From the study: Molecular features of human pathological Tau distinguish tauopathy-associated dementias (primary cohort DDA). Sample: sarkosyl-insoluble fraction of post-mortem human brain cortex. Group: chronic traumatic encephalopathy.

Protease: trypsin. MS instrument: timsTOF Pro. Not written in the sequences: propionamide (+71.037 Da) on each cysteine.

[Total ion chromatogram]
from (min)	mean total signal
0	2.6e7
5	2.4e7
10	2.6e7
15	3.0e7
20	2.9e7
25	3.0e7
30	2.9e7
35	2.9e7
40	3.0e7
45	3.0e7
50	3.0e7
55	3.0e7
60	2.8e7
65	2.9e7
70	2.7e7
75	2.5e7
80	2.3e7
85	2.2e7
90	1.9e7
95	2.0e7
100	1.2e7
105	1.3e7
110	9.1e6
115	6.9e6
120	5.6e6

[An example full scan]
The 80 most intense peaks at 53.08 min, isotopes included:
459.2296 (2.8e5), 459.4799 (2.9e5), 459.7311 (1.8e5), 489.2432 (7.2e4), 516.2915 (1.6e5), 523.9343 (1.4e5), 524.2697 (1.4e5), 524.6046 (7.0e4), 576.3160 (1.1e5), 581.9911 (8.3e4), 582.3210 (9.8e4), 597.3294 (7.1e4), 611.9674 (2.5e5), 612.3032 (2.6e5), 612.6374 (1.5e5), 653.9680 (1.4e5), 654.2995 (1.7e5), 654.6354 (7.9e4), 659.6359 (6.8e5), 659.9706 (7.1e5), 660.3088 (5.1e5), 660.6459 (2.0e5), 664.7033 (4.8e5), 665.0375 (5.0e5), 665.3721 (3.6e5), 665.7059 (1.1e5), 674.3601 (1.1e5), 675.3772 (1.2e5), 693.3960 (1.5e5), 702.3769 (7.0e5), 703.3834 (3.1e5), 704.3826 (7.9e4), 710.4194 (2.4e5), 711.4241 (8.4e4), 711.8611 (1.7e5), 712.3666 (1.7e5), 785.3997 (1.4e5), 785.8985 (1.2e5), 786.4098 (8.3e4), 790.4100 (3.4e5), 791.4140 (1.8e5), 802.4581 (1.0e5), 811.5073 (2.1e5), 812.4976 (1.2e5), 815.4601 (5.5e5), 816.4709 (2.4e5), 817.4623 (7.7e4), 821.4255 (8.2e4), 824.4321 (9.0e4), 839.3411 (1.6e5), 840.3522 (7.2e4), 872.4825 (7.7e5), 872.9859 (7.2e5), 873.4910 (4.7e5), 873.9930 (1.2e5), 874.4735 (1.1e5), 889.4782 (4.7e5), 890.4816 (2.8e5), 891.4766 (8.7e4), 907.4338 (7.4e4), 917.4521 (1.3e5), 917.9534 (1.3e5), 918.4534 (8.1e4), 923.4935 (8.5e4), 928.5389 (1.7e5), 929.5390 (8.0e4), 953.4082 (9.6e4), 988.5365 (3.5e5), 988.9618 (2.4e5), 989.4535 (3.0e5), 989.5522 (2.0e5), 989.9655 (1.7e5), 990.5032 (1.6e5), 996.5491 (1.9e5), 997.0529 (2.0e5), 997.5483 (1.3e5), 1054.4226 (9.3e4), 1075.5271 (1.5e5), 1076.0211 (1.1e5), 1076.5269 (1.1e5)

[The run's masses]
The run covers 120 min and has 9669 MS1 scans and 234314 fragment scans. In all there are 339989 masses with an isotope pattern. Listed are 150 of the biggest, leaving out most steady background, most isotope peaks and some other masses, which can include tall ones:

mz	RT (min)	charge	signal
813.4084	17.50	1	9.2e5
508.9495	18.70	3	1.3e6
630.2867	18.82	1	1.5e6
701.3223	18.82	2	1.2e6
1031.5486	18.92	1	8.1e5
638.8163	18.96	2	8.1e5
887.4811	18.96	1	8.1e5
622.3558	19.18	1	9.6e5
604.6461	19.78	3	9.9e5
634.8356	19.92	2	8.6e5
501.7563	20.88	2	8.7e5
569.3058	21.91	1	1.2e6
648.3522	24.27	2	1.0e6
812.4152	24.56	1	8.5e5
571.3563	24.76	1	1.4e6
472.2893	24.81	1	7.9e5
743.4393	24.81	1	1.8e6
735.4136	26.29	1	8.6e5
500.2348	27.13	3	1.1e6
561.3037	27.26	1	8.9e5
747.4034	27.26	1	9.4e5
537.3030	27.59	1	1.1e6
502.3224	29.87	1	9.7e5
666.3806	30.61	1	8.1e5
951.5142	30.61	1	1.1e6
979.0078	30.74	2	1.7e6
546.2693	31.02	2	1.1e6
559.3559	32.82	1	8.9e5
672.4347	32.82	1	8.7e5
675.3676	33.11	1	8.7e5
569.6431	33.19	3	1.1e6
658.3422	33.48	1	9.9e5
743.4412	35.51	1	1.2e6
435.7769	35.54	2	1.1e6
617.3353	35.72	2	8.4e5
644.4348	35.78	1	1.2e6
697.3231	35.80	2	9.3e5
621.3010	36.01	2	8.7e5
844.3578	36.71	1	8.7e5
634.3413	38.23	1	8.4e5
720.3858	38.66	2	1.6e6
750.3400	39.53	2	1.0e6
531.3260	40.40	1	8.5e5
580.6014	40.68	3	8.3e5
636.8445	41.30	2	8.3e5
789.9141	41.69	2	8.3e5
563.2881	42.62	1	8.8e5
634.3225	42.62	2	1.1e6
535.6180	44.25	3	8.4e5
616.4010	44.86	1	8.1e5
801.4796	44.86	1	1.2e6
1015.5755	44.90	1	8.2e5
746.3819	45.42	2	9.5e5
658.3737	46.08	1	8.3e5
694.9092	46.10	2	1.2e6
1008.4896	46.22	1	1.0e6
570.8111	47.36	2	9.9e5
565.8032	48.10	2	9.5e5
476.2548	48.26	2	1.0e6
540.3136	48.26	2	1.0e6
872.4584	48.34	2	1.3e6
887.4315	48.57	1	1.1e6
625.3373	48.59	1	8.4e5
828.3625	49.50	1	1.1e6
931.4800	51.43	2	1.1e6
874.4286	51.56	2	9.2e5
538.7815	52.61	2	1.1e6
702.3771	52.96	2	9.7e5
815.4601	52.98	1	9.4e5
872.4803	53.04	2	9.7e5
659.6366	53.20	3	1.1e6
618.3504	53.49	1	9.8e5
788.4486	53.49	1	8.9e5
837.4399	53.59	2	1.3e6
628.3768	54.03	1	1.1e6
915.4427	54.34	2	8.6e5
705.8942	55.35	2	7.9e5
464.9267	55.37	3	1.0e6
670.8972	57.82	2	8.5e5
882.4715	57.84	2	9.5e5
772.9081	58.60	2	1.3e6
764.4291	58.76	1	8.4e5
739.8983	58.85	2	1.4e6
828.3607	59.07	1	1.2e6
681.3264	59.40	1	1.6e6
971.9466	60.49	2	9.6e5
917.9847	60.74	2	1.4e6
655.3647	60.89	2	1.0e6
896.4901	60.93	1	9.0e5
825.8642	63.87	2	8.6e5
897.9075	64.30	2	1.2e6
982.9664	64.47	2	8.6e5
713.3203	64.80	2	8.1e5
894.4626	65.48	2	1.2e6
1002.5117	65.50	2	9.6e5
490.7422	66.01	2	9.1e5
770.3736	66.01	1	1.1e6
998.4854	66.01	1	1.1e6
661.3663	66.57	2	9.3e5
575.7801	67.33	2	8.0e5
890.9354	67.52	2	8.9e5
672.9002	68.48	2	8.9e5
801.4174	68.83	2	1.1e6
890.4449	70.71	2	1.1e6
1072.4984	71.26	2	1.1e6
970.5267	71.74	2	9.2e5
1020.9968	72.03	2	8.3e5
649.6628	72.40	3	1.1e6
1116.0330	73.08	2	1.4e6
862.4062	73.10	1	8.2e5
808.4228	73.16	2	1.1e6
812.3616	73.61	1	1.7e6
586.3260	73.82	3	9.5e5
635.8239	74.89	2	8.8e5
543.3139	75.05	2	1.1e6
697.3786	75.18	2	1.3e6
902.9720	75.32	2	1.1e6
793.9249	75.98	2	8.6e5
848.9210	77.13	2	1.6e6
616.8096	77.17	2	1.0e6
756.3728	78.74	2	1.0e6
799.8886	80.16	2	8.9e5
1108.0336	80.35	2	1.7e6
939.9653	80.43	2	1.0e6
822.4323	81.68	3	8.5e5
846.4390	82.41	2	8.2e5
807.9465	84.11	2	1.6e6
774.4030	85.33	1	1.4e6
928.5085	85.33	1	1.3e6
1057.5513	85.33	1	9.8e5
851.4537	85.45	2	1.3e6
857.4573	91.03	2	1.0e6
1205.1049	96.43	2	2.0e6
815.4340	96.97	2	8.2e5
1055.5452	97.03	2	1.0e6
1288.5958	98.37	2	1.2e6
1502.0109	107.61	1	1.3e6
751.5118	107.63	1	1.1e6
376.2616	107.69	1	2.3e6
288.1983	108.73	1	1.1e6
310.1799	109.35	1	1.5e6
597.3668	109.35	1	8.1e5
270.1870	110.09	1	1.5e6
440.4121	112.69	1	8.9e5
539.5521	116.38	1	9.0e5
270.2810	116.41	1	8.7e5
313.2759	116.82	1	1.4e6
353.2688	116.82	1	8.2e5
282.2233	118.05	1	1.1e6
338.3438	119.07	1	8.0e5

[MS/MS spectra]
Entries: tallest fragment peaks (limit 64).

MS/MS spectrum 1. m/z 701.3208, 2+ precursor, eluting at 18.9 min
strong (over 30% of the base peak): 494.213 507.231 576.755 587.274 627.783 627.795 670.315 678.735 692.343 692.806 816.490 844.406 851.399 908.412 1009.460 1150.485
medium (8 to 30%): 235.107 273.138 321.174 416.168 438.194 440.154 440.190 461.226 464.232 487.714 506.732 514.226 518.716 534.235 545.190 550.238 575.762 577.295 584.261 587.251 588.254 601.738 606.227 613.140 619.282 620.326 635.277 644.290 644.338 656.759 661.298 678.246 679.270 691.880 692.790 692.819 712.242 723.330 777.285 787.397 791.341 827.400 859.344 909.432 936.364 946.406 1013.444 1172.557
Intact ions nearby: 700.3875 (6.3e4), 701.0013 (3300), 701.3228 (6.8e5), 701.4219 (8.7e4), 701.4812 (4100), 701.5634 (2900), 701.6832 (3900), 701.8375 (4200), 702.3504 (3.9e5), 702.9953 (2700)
Matched peaks: {"y6": 723.330, "y8": 908.412, "y9": 1009.460, "y12++": 627.783, "b2": 235.107, "y7-CH4SO": 787.397, "b7-H2O": 661.298, "precursor-NH3++": 692.806}
Putative peptide: FSGTTGQM[+15.9949]SDLNK (99%)

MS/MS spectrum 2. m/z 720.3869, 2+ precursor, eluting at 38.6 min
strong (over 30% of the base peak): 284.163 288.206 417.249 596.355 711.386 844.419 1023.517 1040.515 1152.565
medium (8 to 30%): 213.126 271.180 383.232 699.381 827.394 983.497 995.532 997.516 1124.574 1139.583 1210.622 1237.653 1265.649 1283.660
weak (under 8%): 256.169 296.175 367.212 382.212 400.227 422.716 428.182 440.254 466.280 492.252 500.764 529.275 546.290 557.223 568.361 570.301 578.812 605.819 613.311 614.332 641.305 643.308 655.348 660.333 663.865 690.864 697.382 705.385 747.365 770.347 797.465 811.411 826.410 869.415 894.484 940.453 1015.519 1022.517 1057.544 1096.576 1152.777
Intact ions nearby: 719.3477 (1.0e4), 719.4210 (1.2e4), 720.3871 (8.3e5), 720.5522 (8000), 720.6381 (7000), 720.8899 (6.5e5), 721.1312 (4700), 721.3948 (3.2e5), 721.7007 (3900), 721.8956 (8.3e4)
Matched peaks: {"y2": 288.206, "y3": 417.249, "y4": 546.290, "y5": 660.333, "y6": 747.365, "y7": 844.419, "y7++": 422.716, "y8++": 500.764, "y9": 1057.544, "y9++": 529.275, "y10++": 578.812, "y11++": 614.332, "y12++": 663.865, "b2": 213.126, "b3": 284.163, "b4": 383.232, "b5": 440.254, "b6": 596.355, "b9": 894.484, "b10": 1023.517, "b11": 1152.565, "b12": 1265.649, "y2-NH3": 271.180, "y3-NH3": 400.227, "y5-NH3": 643.308, "y7-H2O": 826.410, "y7-NH3": 827.394, "y8-NH3": 983.497, "y8-NH3++": 492.252, "y9-NH3": 1040.515, "y10-NH3": 1139.583, "y10-NH3++": 570.301, "y11-NH3": 1210.622, "y11-NH3++": 605.819, "y12-NH3++": 655.348, "b8-NH3++": 382.212, "a3": 256.169, "a6": 568.361, "a10": 995.532, "a11": 1124.574, "a12": 1237.653, "precursor-H2O++": 711.386, "int PSNE": 428.182, "int PSNEE": 557.223}
Putative peptide: [+42.0106]-AVAVGRPSNEELR (99%)

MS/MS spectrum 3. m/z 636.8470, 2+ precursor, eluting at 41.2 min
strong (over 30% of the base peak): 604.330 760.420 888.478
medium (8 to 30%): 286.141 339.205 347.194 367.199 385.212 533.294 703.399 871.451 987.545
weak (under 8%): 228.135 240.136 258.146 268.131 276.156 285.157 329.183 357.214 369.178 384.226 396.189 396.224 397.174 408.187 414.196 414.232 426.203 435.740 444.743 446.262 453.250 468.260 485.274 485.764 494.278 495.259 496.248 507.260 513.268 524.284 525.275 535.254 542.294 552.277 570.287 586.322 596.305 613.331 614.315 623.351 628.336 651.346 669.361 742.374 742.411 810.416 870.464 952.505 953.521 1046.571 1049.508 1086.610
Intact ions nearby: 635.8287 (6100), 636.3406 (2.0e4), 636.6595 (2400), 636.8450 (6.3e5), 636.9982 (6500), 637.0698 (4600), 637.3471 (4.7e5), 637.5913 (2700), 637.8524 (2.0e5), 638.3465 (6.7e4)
Matched peaks: {"y2": 276.156, "y3": 347.194, "y4": 446.262, "y5": 533.294, "y6": 604.330, "y7": 703.399, "y8": 760.420, "y9": 888.478, "y9++": 444.743, "y10": 987.545, "y10++": 494.278, "y11": 1086.610, "b3": 286.141, "b4": 385.212, "b5": 513.268, "b6": 570.287, "b7": 669.361, "y3-H2O": 329.183, "y6-H2O": 586.322, "y8-H2O": 742.411, "y9-H2O": 870.464, "y9-NH3": 871.451, "y9-H2O++": 435.740, "y10-H2O++": 485.274, "y10-NH3++": 485.764, "b3-H2O": 268.131, "b4-H2O": 367.199, "b5-H2O": 495.259, "b6-H2O": 552.277, "b7-H2O": 651.346, "a3": 258.146, "a4": 357.214, "a6": 542.294, "precursor-NH3++": 628.336, "int VQ": 228.135, "int VQG": 285.157, "int GVVQ": 384.226}
Putative peptide: EGVVQGVASVAEK (99%)

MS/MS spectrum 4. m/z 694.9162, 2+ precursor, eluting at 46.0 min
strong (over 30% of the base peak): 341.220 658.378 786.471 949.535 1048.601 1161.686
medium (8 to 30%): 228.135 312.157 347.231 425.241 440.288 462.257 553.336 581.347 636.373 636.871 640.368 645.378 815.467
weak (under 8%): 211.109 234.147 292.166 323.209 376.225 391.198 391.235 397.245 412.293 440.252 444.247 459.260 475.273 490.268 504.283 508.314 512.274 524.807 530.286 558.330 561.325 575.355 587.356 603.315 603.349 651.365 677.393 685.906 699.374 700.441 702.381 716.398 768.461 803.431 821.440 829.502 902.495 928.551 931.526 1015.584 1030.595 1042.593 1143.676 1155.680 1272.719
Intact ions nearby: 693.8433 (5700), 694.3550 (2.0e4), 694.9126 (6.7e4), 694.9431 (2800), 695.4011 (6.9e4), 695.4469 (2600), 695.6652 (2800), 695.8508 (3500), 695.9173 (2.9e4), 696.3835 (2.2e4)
Matched peaks: {"y2": 234.147, "y3": 347.231, "y4": 462.257, "y5": 561.325, "y6": 658.378, "y7": 786.471, "y8": 949.535, "y8++": 475.273, "y9": 1048.601, "y9++": 524.807, "y10": 1161.686, "y10++": 581.347, "y11++": 645.378, "b2": 228.135, "b3": 341.220, "b4": 440.288, "b5": 603.349, "b9": 1042.593, "b10": 1155.680, "y4-H2O": 444.247, "y6-H2O": 640.368, "y7-H2O": 768.461, "y8-H2O": 931.526, "y9-H2O": 1030.595, "y10-H2O": 1143.676, "y11-NH3": 1272.719, "y11-H2O++": 636.373, "y11-NH3++": 636.871, "b2-NH3": 211.109, "b3-H2O": 323.209, "a4": 412.293, "a5": 575.355, "precursor-H2O++": 685.906, "int YK": 292.166, "int PVD": 312.157, "int IVY": 376.225, "int VYK": 391.235, "int PVDL": 425.241, "int KPVD": 440.252, "int QIVY": 504.283, "int PVDLS": 512.274}
Putative peptide: VQIVYKPVDLSK (99%)

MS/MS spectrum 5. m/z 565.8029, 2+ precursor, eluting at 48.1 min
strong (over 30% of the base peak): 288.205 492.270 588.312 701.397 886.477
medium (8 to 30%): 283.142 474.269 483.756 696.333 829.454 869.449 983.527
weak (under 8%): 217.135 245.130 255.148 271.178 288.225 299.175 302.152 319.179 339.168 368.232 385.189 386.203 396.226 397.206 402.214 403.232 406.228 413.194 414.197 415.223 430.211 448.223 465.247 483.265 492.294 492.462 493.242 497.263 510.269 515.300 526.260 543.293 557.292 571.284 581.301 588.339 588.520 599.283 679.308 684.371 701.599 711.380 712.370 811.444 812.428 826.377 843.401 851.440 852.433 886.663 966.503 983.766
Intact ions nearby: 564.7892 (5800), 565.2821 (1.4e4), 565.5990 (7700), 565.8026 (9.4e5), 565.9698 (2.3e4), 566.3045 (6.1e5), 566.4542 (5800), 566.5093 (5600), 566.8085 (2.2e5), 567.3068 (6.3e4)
Matched peaks: {"y2": 288.205, "y3": 403.232, "y4": 474.269, "y5": 588.312, "y6": 701.397, "y7": 829.454, "y8": 886.477, "y9": 983.527, "y9++": 492.270, "b2": 245.130, "b3": 302.152, "b4": 430.211, "b5": 543.293, "b8": 843.401, "y2-NH3": 271.178, "y3-NH3": 386.203, "y5-NH3": 571.284, "y6-NH3": 684.371, "y7-H2O": 811.444, "y7-NH3": 812.428, "y7-H2O++": 406.228, "y8-NH3": 869.449, "y9-NH3": 966.503, "y9-H2O++": 483.265, "y9-NH3++": 483.756, "b5-NH3": 526.260, "b8-NH3": 826.377, "a2": 217.135, "a4": 402.214, "a5": 515.300, "precursor-NH3++": 557.292, "int PGQ": 283.142, "int GQL": 299.175, "int PGQL": 396.226, "int LNAD": 414.197, "int PGQLN": 510.269}
Putative peptide: FPGQLNADLR (99%)

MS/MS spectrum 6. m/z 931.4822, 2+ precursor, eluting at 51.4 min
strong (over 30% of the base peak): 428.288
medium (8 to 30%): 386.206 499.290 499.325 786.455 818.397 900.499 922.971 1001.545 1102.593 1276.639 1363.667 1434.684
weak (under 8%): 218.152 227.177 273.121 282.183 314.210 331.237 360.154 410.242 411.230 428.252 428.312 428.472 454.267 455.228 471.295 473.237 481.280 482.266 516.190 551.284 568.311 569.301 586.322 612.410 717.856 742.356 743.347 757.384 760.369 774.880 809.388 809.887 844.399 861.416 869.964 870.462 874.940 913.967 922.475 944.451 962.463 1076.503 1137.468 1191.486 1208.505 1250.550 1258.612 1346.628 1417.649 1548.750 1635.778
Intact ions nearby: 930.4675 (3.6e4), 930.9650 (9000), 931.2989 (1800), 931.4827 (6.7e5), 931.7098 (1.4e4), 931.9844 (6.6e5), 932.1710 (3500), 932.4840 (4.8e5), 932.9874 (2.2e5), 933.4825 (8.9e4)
Matched peaks: {"y2": 218.152, "y3": 331.237, "y4": 428.288, "y5": 499.325, "y6": 612.410, "y7": 786.455, "y8": 900.499, "y9": 1001.545, "y10": 1102.593, "y11": 1276.639, "y12": 1363.667, "y13++": 717.856, "y14": 1548.750, "y14++": 774.880, "y15": 1635.778, "y15++": 818.397, "y16++": 874.940, "b2": 227.177, "b3": 314.210, "b4": 428.252, "b5": 499.290, "b6": 586.322, "b7": 760.369, "b8": 861.416, "b9": 962.463, "b10": 1076.503, "b11": 1250.550, "b13": 1434.684, "y15-H2O++": 809.388, "y15-NH3++": 809.887, "b4-H2O": 410.242, "b4-NH3": 411.230, "b5-H2O": 481.280, "b5-NH3": 482.266, "b6-H2O": 568.311, "b6-NH3": 569.301, "b7-H2O": 742.356, "b7-NH3": 743.347, "b8-NH3": 844.399, "b9-H2O": 944.451, "b12-NH3": 1346.628, "b13-NH3": 1417.649, "a5": 471.295, "precursor-H2O++": 922.475, "precursor-NH3++": 922.971, "int SNA": 273.121, "int LAP": 282.183, "int SNAS": 360.154, "int ISNA": 386.206}
Putative peptide: IISNASCTTNCLAPLAK (99%)

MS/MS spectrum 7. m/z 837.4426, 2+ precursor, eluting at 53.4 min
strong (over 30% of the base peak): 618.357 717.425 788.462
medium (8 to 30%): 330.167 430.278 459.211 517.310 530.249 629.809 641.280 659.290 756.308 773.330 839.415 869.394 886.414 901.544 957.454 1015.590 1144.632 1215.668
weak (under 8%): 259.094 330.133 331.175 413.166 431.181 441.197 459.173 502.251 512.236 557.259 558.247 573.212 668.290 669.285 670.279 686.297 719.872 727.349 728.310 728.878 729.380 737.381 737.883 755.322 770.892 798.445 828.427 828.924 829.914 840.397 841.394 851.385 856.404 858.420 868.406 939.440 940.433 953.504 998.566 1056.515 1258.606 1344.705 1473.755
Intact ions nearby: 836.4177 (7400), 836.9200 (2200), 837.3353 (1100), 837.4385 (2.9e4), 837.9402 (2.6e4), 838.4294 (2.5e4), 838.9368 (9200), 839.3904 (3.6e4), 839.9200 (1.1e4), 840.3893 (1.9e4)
Matched peaks: {"y4": 430.278, "y5": 517.310, "y6": 618.357, "y7": 717.425, "y8": 788.462, "y9": 901.544, "y10": 1015.590, "y11": 1144.632, "y12": 1215.668, "y13": 1344.705, "y14": 1473.755, "y14++": 737.381, "b3": 330.167, "b4": 459.211, "b5": 530.249, "b6": 659.290, "b7": 773.330, "b8": 886.414, "b9": 957.454, "b10": 1056.515, "y10-NH3": 998.566, "b4-H2O": 441.197, "b5-H2O": 512.236, "b6-H2O": 641.280, "b7-H2O": 755.322, "b7-NH3": 756.308, "b8-H2O": 868.406, "b8-NH3": 869.394, "b9-H2O": 939.440, "b9-NH3": 940.433, "a5": 502.251, "a8": 858.420, "precursor-H2O++": 828.427, "precursor-NH3++": 828.924, "int EE": 259.094, "int EEAE": 459.173, "y14++ M+1": 737.883}
Putative peptide: TVEEAENIAVTSGVVR (99%)

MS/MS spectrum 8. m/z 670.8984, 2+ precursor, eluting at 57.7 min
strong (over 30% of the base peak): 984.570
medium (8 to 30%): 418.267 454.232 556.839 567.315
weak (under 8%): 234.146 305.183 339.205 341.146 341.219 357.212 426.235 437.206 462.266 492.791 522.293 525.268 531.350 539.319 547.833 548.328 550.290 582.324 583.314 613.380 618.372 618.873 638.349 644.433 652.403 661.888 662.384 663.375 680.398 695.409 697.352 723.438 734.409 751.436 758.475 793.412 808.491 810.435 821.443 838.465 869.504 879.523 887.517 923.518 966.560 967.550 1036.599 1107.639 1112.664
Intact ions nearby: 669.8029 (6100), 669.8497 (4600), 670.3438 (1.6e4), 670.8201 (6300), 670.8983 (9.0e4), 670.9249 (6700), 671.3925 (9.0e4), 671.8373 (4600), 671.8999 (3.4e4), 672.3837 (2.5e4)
Matched peaks: {"y2": 234.146, "y3": 305.183, "y4": 418.267, "y5": 531.350, "y6": 644.433, "y7": 758.475, "y8": 887.517, "y9": 984.570, "y9++": 492.791, "y10": 1112.664, "y10++": 556.839, "y11++": 613.380, "b3": 357.212, "b5": 583.314, "b6": 697.352, "b7": 810.435, "b8": 923.518, "b8++": 462.266, "b9": 1036.599, "b10": 1107.639, "y8-H2O": 869.504, "y9-H2O": 966.560, "y9-NH3": 967.550, "y10-H2O++": 547.833, "y10-NH3++": 548.328, "b3-H2O": 339.205, "b7-NH3": 793.412, "precursor-H2O++": 661.888, "precursor-NH3++": 662.384, "int PEN": 341.146, "int NLL": 341.219, "int PENL": 454.232, "int PENLL": 567.315, "int PENLLL": 680.398}
Putative peptide: DLKPENLLLASK (99%)

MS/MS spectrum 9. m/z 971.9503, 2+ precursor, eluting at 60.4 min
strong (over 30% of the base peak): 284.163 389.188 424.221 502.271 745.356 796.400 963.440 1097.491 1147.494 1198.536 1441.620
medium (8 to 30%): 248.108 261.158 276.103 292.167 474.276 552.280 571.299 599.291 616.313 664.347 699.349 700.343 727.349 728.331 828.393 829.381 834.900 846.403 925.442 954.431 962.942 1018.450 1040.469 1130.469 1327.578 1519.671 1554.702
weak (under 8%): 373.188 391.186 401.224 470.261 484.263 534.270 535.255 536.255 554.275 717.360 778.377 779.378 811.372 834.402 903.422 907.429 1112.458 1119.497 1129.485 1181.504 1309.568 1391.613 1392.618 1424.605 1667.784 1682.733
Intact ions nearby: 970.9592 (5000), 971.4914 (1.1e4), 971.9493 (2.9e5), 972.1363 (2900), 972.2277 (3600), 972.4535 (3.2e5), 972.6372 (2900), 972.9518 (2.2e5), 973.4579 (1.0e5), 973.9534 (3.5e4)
Matched peaks: {"y2": 261.158, "y3": 424.221, "y4": 552.280, "y5": 699.349, "y6": 796.400, "y7": 925.442, "y8": 1040.469, "y9": 1097.491, "y10": 1198.536, "y11": 1327.578, "y12": 1441.620, "y13": 1554.702, "y14": 1667.784, "y14++": 834.402, "b2": 276.103, "b3": 389.188, "b4": 502.271, "b5": 616.313, "b6": 745.356, "b7": 846.403, "b8": 903.422, "b9": 1018.450, "b10": 1147.494, "b12": 1391.613, "b13": 1519.671, "b14": 1682.733, "y4-H2O": 534.270, "y4-NH3": 535.255, "y6-NH3": 779.378, "y7-H2O": 907.429, "y10-NH3": 1181.504, "y11-H2O": 1309.568, "y12-NH3": 1424.605, "b4-H2O": 484.263, "b5-NH3": 599.291, "b6-H2O": 727.349, "b6-NH3": 728.331, "b7-H2O": 828.393, "b7-NH3": 829.381, "b10-H2O": 1129.485, "b10-NH3": 1130.469, "a2": 248.108, "a4": 474.276, "a6": 717.360, "a10": 1119.497, "precursor-H2O++": 962.942, "precursor-NH3++": 963.440, "int YK": 292.167, "int PFQ": 373.188, "int CLL": 401.224, "int LLNE": 470.261, "int PFQYK": 664.347, "y14++ M+1": 834.900, "b12 M+1": 1392.618}
Putative peptide: TCLLNETGDEPFQYKN (99%)

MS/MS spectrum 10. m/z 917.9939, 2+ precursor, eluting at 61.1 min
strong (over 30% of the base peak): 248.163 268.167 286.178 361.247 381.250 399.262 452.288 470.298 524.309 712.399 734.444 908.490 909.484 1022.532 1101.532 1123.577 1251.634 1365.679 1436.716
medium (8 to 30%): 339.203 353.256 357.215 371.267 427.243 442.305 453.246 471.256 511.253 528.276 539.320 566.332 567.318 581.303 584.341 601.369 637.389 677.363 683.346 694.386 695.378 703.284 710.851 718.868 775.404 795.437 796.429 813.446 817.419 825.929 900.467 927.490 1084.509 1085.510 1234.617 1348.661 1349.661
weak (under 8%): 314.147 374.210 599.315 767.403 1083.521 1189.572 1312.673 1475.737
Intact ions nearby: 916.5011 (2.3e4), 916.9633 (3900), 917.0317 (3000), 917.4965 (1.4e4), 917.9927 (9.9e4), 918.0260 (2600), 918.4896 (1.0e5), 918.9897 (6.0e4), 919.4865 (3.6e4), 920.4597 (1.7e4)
Matched peaks: {"y2": 248.163, "y3": 361.247, "y4": 524.309, "y5": 637.389, "y6": 734.444, "y7": 908.490, "y8": 1022.532, "y9": 1123.577, "y10": 1251.634, "y11": 1365.679, "y11++": 683.346, "y12": 1436.716, "y12++": 718.868, "y13++": 775.404, "y14++": 825.929, "b3": 286.178, "b4": 399.262, "b5": 470.298, "b6": 584.341, "b7": 712.399, "b8": 813.446, "b9": 927.490, "b10": 1101.532, "y10-NH3": 1234.617, "y11-NH3": 1348.661, "y14-NH3++": 817.419, "b3-H2O": 268.167, "b4-H2O": 381.250, "b5-H2O": 452.288, "b6-H2O": 566.332, "b6-NH3": 567.318, "b7-H2O": 694.386, "b7-NH3": 695.378, "b8-H2O": 795.437, "b8-NH3": 796.429, "b10-H2O": 1083.521, "b10-NH3": 1084.509, "a4": 371.267, "a5": 442.305, "precursor-NH3++": 909.484, "int ANQ": 314.147, "int PLY": 374.210, "b10-NH3 M+1": 1085.510, "y11-NH3 M+1": 1349.661}
Putative peptide: AITIANQTNCPLYITK (99%)

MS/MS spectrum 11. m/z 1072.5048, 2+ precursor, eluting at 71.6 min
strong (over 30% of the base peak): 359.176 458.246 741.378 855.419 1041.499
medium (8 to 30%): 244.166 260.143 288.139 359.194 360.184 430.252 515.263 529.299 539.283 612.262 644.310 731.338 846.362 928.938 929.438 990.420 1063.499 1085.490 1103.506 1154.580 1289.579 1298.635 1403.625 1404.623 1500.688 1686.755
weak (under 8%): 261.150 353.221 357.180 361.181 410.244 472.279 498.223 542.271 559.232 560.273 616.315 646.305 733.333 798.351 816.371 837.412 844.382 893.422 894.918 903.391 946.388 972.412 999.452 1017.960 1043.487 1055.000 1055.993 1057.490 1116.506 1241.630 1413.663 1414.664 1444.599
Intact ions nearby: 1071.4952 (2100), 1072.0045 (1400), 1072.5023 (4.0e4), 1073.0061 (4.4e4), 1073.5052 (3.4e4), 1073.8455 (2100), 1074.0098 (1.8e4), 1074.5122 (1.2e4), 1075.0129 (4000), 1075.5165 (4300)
Matched peaks: {"y2": 244.166, "y3": 359.194, "y4": 472.279, "y5": 529.299, "y7": 741.378, "y8": 855.419, "y9": 1041.499, "y10": 1154.580, "y11": 1241.630, "y12": 1298.635, "y13": 1413.663, "y16": 1686.755, "y17++": 893.422, "y18++": 928.938, "b2": 288.139, "b3": 359.176, "b4": 458.246, "b5": 515.263, "b6": 644.310, "b7": 731.338, "b8": 846.362, "b9": 903.391, "b10": 990.420, "b11": 1103.506, "b12": 1289.579, "b13": 1403.625, "b14": 1500.688, "y8-H2O": 837.412, "b10-H2O": 972.412, "b11-H2O": 1085.490, "a2": 260.143, "a4": 430.252, "a6": 616.315, "precursor-H2O++": 1063.499, "int AVGE": 357.180, "int PDGID": 498.223, "y18++ M+1": 929.438, "b13 M+1": 1404.623}
Putative peptide: CIAVGESDGSIWNPDGIDPK (99%)

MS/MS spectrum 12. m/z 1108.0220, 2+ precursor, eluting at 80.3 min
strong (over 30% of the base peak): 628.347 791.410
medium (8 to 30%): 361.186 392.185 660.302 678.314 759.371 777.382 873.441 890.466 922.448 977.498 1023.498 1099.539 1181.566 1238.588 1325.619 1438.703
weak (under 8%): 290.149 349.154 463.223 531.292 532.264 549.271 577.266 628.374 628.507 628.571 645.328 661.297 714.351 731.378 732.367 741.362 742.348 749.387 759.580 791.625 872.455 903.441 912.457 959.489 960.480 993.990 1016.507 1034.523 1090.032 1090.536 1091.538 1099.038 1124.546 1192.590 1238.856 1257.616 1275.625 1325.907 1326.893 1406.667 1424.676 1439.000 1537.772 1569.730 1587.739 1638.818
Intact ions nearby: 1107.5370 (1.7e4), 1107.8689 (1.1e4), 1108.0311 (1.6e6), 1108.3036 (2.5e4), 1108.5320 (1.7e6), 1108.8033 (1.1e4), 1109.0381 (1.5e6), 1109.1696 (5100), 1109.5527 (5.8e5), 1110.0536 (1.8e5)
Matched peaks: {"y2": 290.149, "y3": 361.186, "y5": 531.292, "y6": 628.347, "y7": 791.410, "y8": 922.448, "y9": 1023.498, "y10": 1124.546, "y11": 1181.566, "y12": 1238.588, "y13": 1325.619, "y14": 1438.703, "y15": 1537.772, "y16": 1638.818, "y18++": 912.457, "y19++": 993.990, "b3": 392.185, "b4": 463.223, "b5": 577.266, "b6": 678.314, "b7": 777.382, "b8": 890.466, "b9": 977.498, "b10": 1034.523, "b11": 1091.538, "b12": 1192.590, "b14": 1424.676, "b15": 1587.739, "y18-H2O++": 903.441, "b6-H2O": 660.302, "b7-H2O": 759.371, "b8-H2O": 872.455, "b8-NH3": 873.441, "b9-H2O": 959.489, "b9-NH3": 960.480, "b10-H2O": 1016.507, "b13-H2O": 1275.625, "b14-H2O": 1406.667, "b15-H2O": 1569.730, "a5": 549.271, "a7": 749.387, "precursor-H2O++": 1099.038, "precursor-NH3++": 1099.539, "int YAN": 349.154}
Putative peptide: DLYANTVLSGGTTMYPGIADR (90%)

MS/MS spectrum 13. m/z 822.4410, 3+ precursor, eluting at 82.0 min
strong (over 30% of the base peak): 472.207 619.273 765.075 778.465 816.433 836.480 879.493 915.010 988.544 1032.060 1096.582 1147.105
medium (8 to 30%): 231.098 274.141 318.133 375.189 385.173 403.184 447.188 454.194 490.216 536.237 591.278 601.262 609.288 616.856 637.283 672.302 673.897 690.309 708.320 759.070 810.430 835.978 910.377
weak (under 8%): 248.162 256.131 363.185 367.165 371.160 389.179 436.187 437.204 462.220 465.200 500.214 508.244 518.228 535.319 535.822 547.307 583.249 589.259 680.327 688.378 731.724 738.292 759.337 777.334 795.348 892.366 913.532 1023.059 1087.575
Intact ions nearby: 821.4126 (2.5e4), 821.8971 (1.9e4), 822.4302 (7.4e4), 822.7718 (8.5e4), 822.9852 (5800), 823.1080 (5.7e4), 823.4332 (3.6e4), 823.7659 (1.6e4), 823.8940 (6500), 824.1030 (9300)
Matched peaks: {"y2": 248.162, "y3": 363.185, "y5": 547.307, "y9": 913.532, "y10++": 535.319, "y11++": 616.856, "y14++": 778.465, "y15++": 835.978, "y16++": 879.493, "y17++": 915.010, "y18++": 988.544, "y19++": 1032.060, "y20++": 1096.582, "y21++": 1147.105, "y21+++": 765.075, "b3": 274.141, "b4": 403.184, "b5": 490.216, "b6": 637.283, "b7": 708.320, "b8": 795.348, "b9": 910.377, "y19-H2O++": 1023.059, "y20-H2O++": 1087.575, "b3-H2O": 256.131, "b4-H2O": 385.173, "b5-H2O": 472.207, "b6-H2O": 619.273, "b7-H2O": 690.309, "b8-H2O": 777.334, "b9-H2O": 892.366, "a4": 375.189, "a5": 462.220, "a6": 609.288, "a7": 680.327, "precursor-H2O+++": 816.433, "int TE": 231.098, "int TESF": 465.200, "y10++ M+1": 535.822, "y15++ M+1": 836.480}
Putative peptide: TATESFASDPILYRPVAVALDTK (99%)

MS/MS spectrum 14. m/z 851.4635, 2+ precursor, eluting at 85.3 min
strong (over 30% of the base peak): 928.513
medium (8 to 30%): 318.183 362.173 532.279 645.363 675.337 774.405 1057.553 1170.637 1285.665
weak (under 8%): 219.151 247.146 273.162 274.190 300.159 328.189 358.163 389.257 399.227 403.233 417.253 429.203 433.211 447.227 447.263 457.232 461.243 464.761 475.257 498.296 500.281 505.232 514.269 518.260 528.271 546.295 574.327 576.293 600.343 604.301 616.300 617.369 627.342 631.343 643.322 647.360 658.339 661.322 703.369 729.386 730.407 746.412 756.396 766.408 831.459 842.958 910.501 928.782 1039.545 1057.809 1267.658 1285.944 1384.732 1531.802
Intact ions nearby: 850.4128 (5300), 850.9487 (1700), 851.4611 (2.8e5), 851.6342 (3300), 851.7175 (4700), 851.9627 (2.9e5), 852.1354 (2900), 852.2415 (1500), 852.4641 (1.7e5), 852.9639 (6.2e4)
Matched peaks: {"y2": 274.190, "y3": 403.233, "y4": 518.260, "y5": 631.343, "y6": 730.407, "y7": 831.459, "y8": 928.513, "y8++": 464.761, "y9": 1057.553, "y10": 1170.637, "y11": 1285.665, "y12": 1384.732, "y13": 1531.802, "y13++": 766.408, "b3": 318.183, "b4": 417.253, "b5": 532.279, "b6": 645.363, "b7": 774.405, "y8-H2O": 910.501, "y9-H2O": 1039.545, "y11-H2O": 1267.658, "b5-H2O": 514.269, "b6-H2O": 627.342, "b7-H2O": 756.396, "a4": 389.257, "a6": 617.369, "a7": 746.412, "precursor-NH3++": 842.958, "int VF-CO": 219.151, "int VF": 247.146, "int VDL": 328.189, "int DLE": 358.163, "int FVD": 362.173, "int VDLE": 457.232, "int VFVD": 461.243, "int FVDL": 475.257}
Putative peptide: AVFVDLEPTVIDEVR (99%)

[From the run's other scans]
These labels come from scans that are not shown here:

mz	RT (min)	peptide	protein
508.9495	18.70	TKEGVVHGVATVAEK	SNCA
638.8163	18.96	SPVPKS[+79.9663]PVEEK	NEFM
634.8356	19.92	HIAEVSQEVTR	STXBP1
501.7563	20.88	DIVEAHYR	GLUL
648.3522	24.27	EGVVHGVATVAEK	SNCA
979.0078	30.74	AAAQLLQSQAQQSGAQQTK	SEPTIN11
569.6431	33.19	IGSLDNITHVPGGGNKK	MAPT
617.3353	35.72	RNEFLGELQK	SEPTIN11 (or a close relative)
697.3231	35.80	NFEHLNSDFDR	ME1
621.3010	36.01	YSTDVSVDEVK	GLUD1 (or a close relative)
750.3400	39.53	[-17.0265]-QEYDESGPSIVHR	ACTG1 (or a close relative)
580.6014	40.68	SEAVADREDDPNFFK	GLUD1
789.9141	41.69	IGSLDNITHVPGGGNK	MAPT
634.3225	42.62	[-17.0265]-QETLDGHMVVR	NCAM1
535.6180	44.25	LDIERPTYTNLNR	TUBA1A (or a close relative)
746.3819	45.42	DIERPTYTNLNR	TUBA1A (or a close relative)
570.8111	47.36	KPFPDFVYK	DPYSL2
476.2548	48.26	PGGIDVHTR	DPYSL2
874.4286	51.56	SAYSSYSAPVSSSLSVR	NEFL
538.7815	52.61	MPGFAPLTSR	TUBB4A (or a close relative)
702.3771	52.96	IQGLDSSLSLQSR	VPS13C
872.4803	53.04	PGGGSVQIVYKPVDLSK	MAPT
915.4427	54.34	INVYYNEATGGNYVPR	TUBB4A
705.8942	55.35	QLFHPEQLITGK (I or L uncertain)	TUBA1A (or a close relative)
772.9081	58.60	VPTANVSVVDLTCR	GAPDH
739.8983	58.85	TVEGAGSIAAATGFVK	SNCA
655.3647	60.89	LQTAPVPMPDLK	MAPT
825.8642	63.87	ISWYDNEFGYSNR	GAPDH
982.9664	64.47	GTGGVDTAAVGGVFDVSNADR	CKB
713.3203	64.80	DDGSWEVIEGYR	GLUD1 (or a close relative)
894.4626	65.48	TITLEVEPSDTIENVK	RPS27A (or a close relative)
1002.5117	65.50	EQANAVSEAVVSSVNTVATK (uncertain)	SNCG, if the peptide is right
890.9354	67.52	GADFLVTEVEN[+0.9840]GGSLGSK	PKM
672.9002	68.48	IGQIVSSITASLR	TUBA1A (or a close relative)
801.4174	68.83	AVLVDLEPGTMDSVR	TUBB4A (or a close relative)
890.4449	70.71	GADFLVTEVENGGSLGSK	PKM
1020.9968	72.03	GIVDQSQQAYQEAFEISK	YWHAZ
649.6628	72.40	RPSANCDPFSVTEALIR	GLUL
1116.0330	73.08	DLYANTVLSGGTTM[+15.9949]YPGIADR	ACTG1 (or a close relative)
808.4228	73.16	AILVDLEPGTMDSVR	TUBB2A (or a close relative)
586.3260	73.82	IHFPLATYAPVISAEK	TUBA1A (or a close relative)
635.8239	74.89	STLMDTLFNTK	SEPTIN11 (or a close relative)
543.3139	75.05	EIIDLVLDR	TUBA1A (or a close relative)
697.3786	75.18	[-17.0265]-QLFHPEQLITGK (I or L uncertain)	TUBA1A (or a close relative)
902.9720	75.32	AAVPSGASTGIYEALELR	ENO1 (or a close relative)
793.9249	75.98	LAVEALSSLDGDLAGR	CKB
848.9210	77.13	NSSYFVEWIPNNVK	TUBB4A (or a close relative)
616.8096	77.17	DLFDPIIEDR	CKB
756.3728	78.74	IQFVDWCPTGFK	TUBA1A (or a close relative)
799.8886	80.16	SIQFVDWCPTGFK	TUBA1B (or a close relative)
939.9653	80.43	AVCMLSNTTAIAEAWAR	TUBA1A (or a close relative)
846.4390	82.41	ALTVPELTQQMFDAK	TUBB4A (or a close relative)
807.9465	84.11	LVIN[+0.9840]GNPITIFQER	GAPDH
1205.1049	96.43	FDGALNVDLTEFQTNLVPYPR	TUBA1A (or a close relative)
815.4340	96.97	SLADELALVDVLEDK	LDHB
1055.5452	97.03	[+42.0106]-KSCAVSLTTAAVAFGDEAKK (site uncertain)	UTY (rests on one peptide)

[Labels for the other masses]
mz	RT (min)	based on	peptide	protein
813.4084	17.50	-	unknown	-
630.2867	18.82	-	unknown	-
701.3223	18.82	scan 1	FSGTTGQM[+15.9949]SDLNK	PI4KA
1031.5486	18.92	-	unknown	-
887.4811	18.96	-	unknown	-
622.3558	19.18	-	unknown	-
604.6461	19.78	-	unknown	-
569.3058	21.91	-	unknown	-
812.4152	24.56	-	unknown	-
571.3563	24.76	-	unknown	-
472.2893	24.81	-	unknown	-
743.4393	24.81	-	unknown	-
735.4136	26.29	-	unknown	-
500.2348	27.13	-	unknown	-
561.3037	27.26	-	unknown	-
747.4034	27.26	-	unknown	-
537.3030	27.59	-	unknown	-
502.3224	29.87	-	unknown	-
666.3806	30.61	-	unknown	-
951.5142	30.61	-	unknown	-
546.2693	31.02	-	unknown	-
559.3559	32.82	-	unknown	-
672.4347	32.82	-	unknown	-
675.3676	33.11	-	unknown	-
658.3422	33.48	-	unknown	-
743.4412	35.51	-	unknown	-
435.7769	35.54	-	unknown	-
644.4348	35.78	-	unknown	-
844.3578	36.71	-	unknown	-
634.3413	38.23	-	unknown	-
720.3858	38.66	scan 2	[+42.0106]-AVAVGRPSNEELR	SEPTIN11
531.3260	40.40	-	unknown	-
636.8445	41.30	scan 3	EGVVQGVASVAEK	SNCB
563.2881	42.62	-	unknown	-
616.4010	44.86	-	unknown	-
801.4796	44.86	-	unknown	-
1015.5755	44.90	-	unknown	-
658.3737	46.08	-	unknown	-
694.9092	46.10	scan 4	VQIVYKPVDLSK	MAPT
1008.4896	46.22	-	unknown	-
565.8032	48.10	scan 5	FPGQLNADLR	TUBB4A (or a close relative)
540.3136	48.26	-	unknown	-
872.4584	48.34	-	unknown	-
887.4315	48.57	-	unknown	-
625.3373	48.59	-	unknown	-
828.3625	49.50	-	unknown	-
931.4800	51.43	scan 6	IISNASCTTNCLAPLAK	GAPDH
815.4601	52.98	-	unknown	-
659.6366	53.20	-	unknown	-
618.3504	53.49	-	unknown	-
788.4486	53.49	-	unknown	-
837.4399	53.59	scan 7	TVEEAENIAVTSGVVR	SNCG
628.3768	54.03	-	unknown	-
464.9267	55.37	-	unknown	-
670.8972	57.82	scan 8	DLKPENLLLASK	CAMK2A (or a close relative)
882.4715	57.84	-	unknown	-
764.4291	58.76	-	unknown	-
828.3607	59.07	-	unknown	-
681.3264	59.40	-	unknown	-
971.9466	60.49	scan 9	TCLLNETGDEPFQYKN	GLUL
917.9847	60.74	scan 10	AITIANQTNCPLYITK	DPYSL2
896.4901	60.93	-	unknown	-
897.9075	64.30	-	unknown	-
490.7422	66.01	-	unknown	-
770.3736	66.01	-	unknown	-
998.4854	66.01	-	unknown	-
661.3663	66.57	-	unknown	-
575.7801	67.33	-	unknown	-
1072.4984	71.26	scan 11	CIAVGESDGSIWNPDGIDPK	GLUD1 (or a close relative)
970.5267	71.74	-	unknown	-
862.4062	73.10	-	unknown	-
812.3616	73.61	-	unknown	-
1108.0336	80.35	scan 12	DLYANTVLSGGTTMYPGIADR	ACTG1 (or a close relative)
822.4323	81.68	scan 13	TATESFASDPILYRPVAVALDTK	PKM
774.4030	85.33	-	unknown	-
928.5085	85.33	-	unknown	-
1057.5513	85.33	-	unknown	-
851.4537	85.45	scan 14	AVFVDLEPTVIDEVR	TUBA1A (or a close relative)
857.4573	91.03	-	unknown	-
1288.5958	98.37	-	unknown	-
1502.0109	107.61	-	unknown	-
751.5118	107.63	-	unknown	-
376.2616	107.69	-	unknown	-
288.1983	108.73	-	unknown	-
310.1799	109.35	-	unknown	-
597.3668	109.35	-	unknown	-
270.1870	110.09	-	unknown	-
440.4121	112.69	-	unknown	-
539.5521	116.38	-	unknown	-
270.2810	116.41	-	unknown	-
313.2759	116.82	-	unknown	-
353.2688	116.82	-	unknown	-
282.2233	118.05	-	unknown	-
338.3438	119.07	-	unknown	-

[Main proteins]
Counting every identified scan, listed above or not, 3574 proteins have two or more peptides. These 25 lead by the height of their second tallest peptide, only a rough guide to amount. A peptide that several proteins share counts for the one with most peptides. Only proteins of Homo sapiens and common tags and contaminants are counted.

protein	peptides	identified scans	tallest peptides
Septin-11 (SEPTIN11, Q9NVA2)	84	498	1.7e6 1.6e6 8.8e5
Dihydropyrimidinase-related protein 2 (DPYSL2, Q16555)	55	800	1.5e6 1.4e6 1.1e6
Alpha-synuclein (SNCA, P37840)	31	376	1.7e6 1.4e6 1.3e6
Tubulin alpha-1A chain (TUBA1A, Q71U36) (or a close relative)	148	1592	2.0e6 1.3e6 1.3e6
Glyceraldehyde-3-phosphate dehydrogenase (GAPDH, P04406)	94	1053	1.6e6 1.3e6 1.1e6
Ubiquitin-ribosomal protein eS31 fusion protein (RPS27A, P62979)	17	162	1.8e6 1.2e6 7.1e5
Microtubule-associated protein tau (MAPT, P10636)	142	1500	1.2e6 1.1e6 1.0e6
Actin, cytoplasmic 2 (ACTG1, P63261)	126	1434	1.7e6 1.1e6 1.1e6
Tubulin beta-4A chain (TUBB4A, P04350)	139	1049	1.6e6 1.1e6 1.1e6
Gamma-synuclein (SNCG, O76070)	47	386	1.3e6 9.6e5 7.9e5
Glutamine synthetase (GLUL, P15104)	58	358	1.1e6 9.6e5 8.7e5
Glutamate dehydrogenase 1, mitochondrial (GLUD1, P00367)	122	766	1.1e6 8.7e5 8.3e5
Creatine kinase B-type (CKB, P12277)	74	476	1.0e6 8.6e5 8.6e5
Pyruvate kinase PKM (PKM, P14618)	92	811	1.1e6 8.5e5 7.7e5
Neurofilament light polypeptide (NEFL, P07196)	80	463	9.2e5 8.5e5 6.9e5
14-3-3 protein zeta/delta (YWHAZ, P63104)	32	177	8.7e5 8.3e5 7.3e5
L-lactate dehydrogenase B chain (LDHB, P07195)	44	245	9.3e5 8.2e5 6.6e5
Calcium/calmodulin-dependent protein kinase type II subunit alpha (CAMK2A, Q9UQM7)	45	261	8.5e5 7.9e5 5.7e5
Tubulin beta-2A chain (TUBB2A, Q13885)	31	270	1.1e6 7.4e5 6.8e5
Tubulin alpha-1B chain (TUBA1B, P68363) (or a close relative)	6	108	8.9e5 7.4e5 6.0e5
Alpha-enolase (ENO1, P06733)	62	498	1.1e6 7.1e5 6.1e5
2',3'-cyclic-nucleotide 3'-phosphodiesterase (CNP, P09543)	64	401	7.4e5 7.1e5 6.9e5
Hemoglobin subunit beta (HBB, P68871)	27	184	1.0e6 7.1e5 6.9e5
Fructose-bisphosphate aldolase A (ALDOA, P04075)	74	648	7.5e5 7.0e5 5.9e5
Neurofilament medium polypeptide (NEFM, P07197)	100	560	8.1e5 7.0e5 6.3e5